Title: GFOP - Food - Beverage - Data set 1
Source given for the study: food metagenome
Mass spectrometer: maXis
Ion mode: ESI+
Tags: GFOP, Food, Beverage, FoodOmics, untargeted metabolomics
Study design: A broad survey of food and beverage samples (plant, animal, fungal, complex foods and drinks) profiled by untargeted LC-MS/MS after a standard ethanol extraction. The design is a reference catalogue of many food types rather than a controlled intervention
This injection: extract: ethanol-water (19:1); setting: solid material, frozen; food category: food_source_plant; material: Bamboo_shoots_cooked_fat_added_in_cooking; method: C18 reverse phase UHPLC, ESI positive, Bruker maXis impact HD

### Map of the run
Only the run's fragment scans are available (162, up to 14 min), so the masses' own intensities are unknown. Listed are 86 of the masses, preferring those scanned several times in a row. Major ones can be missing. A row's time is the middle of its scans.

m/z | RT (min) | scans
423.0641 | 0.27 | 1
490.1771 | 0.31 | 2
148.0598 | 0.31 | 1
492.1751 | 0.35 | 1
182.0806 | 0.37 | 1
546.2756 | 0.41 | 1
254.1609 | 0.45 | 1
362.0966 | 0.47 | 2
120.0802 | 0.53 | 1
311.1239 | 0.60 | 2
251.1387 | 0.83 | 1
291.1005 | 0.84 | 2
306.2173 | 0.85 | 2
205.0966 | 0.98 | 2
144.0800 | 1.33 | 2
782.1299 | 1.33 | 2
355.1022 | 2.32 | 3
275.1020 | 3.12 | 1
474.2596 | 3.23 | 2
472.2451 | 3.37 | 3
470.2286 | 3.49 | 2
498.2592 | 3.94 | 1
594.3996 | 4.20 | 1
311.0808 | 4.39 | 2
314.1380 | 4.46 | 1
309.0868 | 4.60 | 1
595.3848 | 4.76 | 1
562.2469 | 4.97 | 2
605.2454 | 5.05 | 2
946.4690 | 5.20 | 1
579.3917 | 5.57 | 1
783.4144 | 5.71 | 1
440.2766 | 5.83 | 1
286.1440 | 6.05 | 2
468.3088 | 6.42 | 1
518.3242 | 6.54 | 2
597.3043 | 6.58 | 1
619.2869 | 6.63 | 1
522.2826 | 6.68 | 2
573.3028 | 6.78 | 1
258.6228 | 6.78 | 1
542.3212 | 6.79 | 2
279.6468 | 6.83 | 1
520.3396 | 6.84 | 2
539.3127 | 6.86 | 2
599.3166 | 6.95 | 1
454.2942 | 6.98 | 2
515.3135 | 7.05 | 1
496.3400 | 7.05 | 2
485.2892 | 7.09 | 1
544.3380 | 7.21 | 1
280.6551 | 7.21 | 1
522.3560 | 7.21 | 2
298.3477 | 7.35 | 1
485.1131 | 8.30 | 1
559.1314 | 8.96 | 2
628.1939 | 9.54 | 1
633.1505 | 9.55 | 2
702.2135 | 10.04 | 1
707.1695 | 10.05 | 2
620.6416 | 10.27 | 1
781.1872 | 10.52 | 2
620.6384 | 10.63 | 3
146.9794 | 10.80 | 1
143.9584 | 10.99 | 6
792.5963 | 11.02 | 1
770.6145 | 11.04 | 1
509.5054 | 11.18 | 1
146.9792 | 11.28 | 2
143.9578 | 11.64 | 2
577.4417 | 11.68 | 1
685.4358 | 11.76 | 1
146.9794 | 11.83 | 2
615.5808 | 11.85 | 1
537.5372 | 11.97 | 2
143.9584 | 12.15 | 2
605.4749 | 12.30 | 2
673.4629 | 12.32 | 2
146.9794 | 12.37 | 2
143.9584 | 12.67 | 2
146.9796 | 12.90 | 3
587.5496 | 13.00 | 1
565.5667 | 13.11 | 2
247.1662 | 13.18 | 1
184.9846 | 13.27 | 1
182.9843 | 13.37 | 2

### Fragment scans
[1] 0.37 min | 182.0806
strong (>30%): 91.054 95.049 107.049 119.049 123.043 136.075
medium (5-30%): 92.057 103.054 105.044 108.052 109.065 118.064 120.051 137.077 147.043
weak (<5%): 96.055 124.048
[M+H]+ of Tyrosine (C9H11NO3); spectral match. NC(Cc1ccc(O)cc1)C(=O)O

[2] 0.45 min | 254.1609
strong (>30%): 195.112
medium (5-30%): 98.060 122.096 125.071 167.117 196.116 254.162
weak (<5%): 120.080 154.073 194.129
[M+H]+ of C11H19N5O2; a weak lead is Verpacamide A, NC(N)=NCCCC1NC(=O)C2CCCN2C1=O or something close to it. Estimated probability 0.68.

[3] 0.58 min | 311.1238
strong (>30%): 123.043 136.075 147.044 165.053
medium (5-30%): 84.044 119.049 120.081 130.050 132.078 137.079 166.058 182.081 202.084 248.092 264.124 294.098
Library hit: Glutamyltyrosine; C14H18N2O6; [M+H]+; NC(CCC(=O)NC(Cc1ccc(O)cc1)C(=O)O)C(=O)O.

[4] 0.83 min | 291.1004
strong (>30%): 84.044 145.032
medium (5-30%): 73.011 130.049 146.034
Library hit: Glutamyl-S-allylcysteine; C11H18N2O5S; [M+H]+; C=CCSCC(NC(=O)CCC(N)C(=O)O)C(=O)O.

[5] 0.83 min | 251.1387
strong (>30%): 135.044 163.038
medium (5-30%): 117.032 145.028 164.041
Likely Caffeoyl putrescin, NCCCCNC(=O)C=Cc1ccc(O)c(O)c1 (C13H18N2O3, [M+H]+). Estimated probability 0.88.
Chance of each structure for C13H18N2O3 [M+H]+:
Caffeoyl putrescin, NCCCCNC(=O)C=Cc1ccc(O)c(O)c1 (88%)
other (12%)

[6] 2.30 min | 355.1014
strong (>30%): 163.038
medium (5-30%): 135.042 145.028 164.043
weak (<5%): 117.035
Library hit: Chlorogenic Acid; C16H18O9; [M+H]+; Oc1ccc(C=CC(=O)OC2CC(O)(C(=O)O)CC(O)C2O)cc1O. Alternative with the same formula: Cryptochlorogenic acid (O=C(C=Cc1ccc(O)c(O)c1)OC1C(O)CC(O)(C(=O)O)CC1O).

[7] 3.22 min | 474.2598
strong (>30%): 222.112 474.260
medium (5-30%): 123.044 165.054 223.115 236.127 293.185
Likely Di-dihydrocaffeoyl spermidine, O=C(CCc1ccc(O)c(O)c1)NCCCCNCCCNC(=O)CCc1ccc(O)c(O)c1 (C25H35N3O6, [M+H]+). Estimated probability 0.80.
Chance of each structure for C25H35N3O6 [M+H]+:
Di-dihydrocaffeoyl spermidine, O=C(CCc1ccc(O)c(O)c1)NCCCCNCCCNC(=O)CCc1ccc(O)c(O)c1 (80%)
NCCCCN(CCCNC(=O)CCc1ccc(O)c(O)c1)C(=O)CCc1ccc(O)c(O)c1 (6%)
NCCCNCCCCN(C(=O)CCc1ccc(O)c(O)c1)C(=O)CCc1ccc(O)c(O)c1 (3%)
NCCCN(CCCCNC(=O)CCc1ccc(O)c(O)c1)C(=O)CCc1ccc(O)c(O)c1 (3%)
other (8%)

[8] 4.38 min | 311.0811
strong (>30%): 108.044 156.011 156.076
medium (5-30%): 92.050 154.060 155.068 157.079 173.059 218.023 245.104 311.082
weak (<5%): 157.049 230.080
Likely Sulfadimethoxine, COc1cc(NS(=O)(=O)c2ccc(N)cc2)nc(OC)n1 (C12H14N4O4S, [M+H]+). Estimated probability 0.79.
Chance of each structure for C12H14N4O4S [M+H]+:
Sulfadimethoxine, COc1cc(NS(=O)(=O)c2ccc(N)cc2)nc(OC)n1 (79%)
sulphamoprine, COc1cc(OC)nc(NS(=O)(=O)c2ccc(N)cc2)n1 (9%)
Sulfadoxine, COc1ncnc(NS(=O)(=O)c2ccc(N)cc2)c1OC (5%)
other (7%)

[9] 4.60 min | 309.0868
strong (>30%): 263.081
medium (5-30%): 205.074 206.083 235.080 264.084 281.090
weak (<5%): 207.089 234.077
Losses from the precursor: CO to 281.090, CH2O2 to 263.081. Likely Flazin, O=C(O)c1cc2c([nH]c3ccccc32)c(-c2ccc(CO)o2)n1 (C17H12N2O4, [M+H]+). Estimated probability 0.81.
Chance of each structure for C17H12N2O4 [M+H]+:
Flazin, O=C(O)c1cc2c([nH]c3ccccc32)c(-c2ccc(CO)o2)n1 (81%)
other (19%)

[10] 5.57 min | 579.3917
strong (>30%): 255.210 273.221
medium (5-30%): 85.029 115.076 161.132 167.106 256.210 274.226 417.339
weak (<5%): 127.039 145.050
Losses from the precursor: C6H10O5 to 417.339. Likely Timosaponin a1, CC1CCC2(OC1)OC1CC3C4CCC5CC(OC6OC(CO)C(O)C(O)C6O)CCC5(C)C4CCC3(C)C1C2C or a close isomer (C33H54O8, [M+H]+). Estimated probability 0.88.
Chance of each structure:
Timosaponin a1, CC1CCC2(OC1)OC1CC3C4CCC5CC(OC6OC(CO)C(O)C(O)C6O)CCC5(C)C4CCC3(C)C1C2C as [M+H]+ (25%)
Asparagoside B, CC(CCC1(O)OC2CC3C4CCC5CC(O)CCC5(C)C4CCC3(C)C2C1C)COC1OC(CO)C(O)C(O)C1O as [M+H-H2O]+ (5%)
CC1CCC2(OC1)OC1CC3C4CCC5CC(OC(O)C(O)=C(O)C(O)CCO)CCC5(C)C4CCC3(C)C1C2C as [M+H]+ (3%)
other (67%)

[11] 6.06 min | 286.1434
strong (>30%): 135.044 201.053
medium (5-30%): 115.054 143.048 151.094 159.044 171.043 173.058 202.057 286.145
[M+H]+, C17H19NO3, c1cc2c(cc1C=CC=CC(=O)N1CCCCC1)OCO2, Piperine [level 2]

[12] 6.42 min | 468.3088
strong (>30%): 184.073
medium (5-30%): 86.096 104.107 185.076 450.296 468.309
Lipid: LPC 14:0 (C22H46NO7P, [M+H]+).

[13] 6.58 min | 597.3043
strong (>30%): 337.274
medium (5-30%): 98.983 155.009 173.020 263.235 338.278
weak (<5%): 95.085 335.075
Tentatively the lipid LPI 18:2 (C27H49O12P, [M+H]+). Estimated probability 0.67.

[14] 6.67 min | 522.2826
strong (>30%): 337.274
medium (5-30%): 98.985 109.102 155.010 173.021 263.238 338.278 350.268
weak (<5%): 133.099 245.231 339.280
Likely the lipid LPS 18:2 (C24H44NO9P, [M+H]+). Estimated probability 0.72.

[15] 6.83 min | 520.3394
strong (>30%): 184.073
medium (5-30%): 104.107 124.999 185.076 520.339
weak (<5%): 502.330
[M+H]+ of LPC 18:2, C26H50NO7P (rule-based lipid annotation).

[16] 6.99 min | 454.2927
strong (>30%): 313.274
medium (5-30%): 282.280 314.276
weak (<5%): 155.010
Lipid: LPE 16:0 (C21H44NO7P, [M+H]+). Branching and the place of the chain on the backbone are not determined.

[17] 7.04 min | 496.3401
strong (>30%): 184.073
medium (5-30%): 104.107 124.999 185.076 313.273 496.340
Lipid: LPC 16:0 (C24H50NO7P, [M+H]+).

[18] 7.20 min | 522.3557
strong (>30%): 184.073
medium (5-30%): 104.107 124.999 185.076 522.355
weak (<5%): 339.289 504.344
lysophosphatidylcholine; LPC 18:1; C26H52NO7P; [M+H]+.

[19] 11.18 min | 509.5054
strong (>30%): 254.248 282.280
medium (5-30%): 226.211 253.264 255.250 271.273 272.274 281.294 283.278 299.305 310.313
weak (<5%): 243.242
[M+H]+ of C32H64N2O2; a weak lead is N-[2-(tetradecanoylamino)ethyl]hexadecanamide, CCCCCCCCCCCCCCCC(=O)NCCNC(=O)CCCCCCCCCCCCC or something close to it. Estimated probability 0.50. Class: Fatty Acyls.

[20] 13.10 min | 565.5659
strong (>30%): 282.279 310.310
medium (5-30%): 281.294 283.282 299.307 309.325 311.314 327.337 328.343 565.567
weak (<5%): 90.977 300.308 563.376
[M+H]+ of C36H72N2O2; a weak lead is N-[2-(hexadecanoylamino)ethyl]octadecanamide, CCCCCCCCCCCCCCCCCC(=O)NCCNC(=O)CCCCCCCCCCCCCCC or something close to it. Estimated probability 0.64.

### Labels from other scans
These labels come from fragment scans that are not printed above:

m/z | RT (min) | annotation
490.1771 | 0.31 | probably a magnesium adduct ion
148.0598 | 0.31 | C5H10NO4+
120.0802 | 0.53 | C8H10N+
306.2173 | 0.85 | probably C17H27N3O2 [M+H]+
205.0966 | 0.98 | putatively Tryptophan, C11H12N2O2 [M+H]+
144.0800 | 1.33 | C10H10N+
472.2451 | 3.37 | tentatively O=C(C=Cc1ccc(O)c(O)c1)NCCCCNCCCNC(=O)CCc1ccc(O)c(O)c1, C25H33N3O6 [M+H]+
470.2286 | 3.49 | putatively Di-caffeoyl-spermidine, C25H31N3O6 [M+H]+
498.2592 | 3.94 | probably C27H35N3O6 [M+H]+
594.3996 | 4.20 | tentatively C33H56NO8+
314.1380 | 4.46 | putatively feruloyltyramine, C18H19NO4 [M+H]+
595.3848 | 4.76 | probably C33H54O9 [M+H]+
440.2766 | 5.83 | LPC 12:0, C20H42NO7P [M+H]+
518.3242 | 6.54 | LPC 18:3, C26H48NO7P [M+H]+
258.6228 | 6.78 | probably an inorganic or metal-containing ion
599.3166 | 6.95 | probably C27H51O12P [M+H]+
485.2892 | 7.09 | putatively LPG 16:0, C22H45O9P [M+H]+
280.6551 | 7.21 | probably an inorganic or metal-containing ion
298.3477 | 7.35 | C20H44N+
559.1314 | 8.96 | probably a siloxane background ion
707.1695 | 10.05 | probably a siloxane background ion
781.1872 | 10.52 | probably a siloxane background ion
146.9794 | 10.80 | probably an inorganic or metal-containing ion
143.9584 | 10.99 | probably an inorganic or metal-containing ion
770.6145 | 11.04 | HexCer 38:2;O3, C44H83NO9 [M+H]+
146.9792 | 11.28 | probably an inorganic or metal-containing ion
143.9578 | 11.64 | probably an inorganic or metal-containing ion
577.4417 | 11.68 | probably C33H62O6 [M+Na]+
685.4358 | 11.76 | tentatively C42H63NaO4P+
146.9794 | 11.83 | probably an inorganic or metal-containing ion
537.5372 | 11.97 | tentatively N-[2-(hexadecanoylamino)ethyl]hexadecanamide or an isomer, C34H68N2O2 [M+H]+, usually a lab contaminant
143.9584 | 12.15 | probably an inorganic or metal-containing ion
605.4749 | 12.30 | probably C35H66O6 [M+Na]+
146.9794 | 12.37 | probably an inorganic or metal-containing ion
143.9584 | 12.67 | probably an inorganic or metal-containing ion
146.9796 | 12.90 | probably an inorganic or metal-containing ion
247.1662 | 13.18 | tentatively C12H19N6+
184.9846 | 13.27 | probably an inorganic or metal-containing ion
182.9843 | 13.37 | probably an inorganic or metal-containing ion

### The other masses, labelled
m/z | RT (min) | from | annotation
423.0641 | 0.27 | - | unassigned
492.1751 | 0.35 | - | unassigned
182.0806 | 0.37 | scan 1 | putatively Tyrosine, C9H11NO3 [M+H]+
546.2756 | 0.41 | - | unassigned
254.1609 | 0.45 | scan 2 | tentatively Verpacamide A or an isomer, C11H19N5O2 [M+H]+
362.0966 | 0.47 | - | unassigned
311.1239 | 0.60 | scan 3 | putatively Glutamyltyrosine, C14H18N2O6 [M+H]+
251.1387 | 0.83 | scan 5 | likely Caffeoyl putrescin, C13H18N2O3 [M+H]+
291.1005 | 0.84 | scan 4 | putatively Glutamyl-S-allylcysteine, C11H18N2O5S [M+H]+
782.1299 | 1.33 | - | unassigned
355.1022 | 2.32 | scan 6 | putatively Chlorogenic Acid or an isomer, C16H18O9 [M+H]+
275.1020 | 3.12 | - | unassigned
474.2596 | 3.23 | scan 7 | likely Di-dihydrocaffeoyl spermidine, C25H35N3O6 [M+H]+
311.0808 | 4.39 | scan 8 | likely Sulfadimethoxine, C12H14N4O4S [M+H]+, often an added standard
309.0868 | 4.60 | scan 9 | likely Flazin, C17H12N2O4 [M+H]+
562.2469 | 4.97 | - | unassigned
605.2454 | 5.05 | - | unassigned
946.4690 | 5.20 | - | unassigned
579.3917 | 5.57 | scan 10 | likely Timosaponin a1 or an isomer, C33H54O8 [M+H]+
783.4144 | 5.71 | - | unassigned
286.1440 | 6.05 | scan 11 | putatively Piperine, C17H19NO3 [M+H]+
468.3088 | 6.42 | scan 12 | LPC 14:0, C22H46NO7P [M+H]+
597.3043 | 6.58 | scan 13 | tentatively LPI 18:2, C27H49O12P [M+H]+
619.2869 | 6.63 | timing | probably [M+Na]+ of the molecule that gives 597.3043 (tentatively LPI 18:2)
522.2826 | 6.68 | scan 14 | likely LPS 18:2, C24H44NO9P [M+H]+
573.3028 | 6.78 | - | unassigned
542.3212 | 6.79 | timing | probably [M+Na]+ of the molecule that gives 520.3396 (LPC 18:2)
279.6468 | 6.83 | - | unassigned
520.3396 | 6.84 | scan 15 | LPC 18:2, C26H50NO7P [M+H]+
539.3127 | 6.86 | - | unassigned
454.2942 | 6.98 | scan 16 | LPE 16:0, C21H44NO7P [M+H]+
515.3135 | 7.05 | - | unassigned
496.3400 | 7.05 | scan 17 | LPC 16:0, C24H50NO7P [M+H]+
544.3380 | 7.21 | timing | probably [M+Na]+ of the molecule that gives 522.3560 (LPC 18:1)
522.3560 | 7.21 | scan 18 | LPC 18:1, C26H52NO7P [M+H]+
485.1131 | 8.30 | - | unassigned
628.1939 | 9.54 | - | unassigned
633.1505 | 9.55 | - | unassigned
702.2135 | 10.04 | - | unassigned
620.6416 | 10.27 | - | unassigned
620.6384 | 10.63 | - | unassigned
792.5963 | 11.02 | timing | probably [M+Na]+ of the molecule that gives 770.6145 (HexCer 38:2;O3)
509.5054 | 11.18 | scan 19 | tentatively N-[2-(tetradecanoylamino)ethyl]hexadecanamide or an isomer, C32H64N2O2 [M+H]+, usually a lab contaminant
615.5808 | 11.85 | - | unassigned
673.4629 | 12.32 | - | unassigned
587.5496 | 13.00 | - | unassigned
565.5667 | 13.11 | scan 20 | tentatively N-[2-(hexadecanoylamino)ethyl]octadecanamide or an isomer, C36H72N2O2 [M+H]+, usually a lab contaminant

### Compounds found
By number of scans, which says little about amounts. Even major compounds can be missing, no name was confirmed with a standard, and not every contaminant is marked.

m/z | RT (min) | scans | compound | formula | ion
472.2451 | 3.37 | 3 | tentatively O=C(C=Cc1ccc(O)c(O)c1)NCCCCNCCCNC(=O)CCc1ccc(O)c(O)c1 | C25H33N3O6 | [M+H]+
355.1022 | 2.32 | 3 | putatively Chlorogenic Acid or an isomer | C16H18O9 | [M+H]+
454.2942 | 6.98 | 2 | LPE 16:0 | C21H44NO7P | [M+H]+
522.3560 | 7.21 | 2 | LPC 18:1 | C26H52NO7P | [M+H]+
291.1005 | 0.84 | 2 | putatively Glutamyl-S-allylcysteine | C11H18N2O5S | [M+H]+
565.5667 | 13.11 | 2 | tentatively N-[2-(hexadecanoylamino)ethyl]octadecanamide or an isomer, usually a lab contaminant | C36H72N2O2 | [M+H]+
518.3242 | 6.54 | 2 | LPC 18:3 | C26H48NO7P | [M+H]+
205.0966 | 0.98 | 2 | putatively Tryptophan | C11H12N2O2 | [M+H]+
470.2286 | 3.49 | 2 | putatively Di-caffeoyl-spermidine | C25H31N3O6 | [M+H]+
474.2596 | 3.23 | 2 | likely Di-dihydrocaffeoyl spermidine | C25H35N3O6 | [M+H]+
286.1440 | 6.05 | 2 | putatively Piperine | C17H19NO3 | [M+H]+
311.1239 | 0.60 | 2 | putatively Glutamyltyrosine | C14H18N2O6 | [M+H]+
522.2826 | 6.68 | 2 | likely LPS 18:2 | C24H44NO9P | [M+H]+
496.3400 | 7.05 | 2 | LPC 16:0 | C24H50NO7P | [M+H]+
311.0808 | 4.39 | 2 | likely Sulfadimethoxine, often an added standard | C12H14N4O4S | [M+H]+
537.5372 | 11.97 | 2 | tentatively N-[2-(hexadecanoylamino)ethyl]hexadecanamide or an isomer, usually a lab contaminant | C34H68N2O2 | [M+H]+
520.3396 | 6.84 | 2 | LPC 18:2 | C26H50NO7P | [M+H]+
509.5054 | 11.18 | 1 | tentatively N-[2-(tetradecanoylamino)ethyl]hexadecanamide or an isomer, usually a lab contaminant | C32H64N2O2 | [M+H]+
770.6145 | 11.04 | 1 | HexCer 38:2;O3 | C44H83NO9 | [M+H]+
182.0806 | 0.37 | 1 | putatively Tyrosine | C9H11NO3 | [M+H]+
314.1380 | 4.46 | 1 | putatively feruloyltyramine | C18H19NO4 | [M+H]+
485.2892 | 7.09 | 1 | putatively LPG 16:0 | C22H45O9P | [M+H]+
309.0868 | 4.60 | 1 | likely Flazin | C17H12N2O4 | [M+H]+
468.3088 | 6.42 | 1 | LPC 14:0 | C22H46NO7P | [M+H]+
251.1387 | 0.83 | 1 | likely Caffeoyl putrescin | C13H18N2O3 | [M+H]+
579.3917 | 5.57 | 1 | likely Timosaponin a1 or an isomer | C33H54O8 | [M+H]+
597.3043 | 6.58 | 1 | tentatively LPI 18:2 | C27H49O12P | [M+H]+
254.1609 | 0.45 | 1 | tentatively Verpacamide A or an isomer | C11H19N5O2 | [M+H]+
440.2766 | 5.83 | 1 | LPC 12:0 | C20H42NO7P | [M+H]+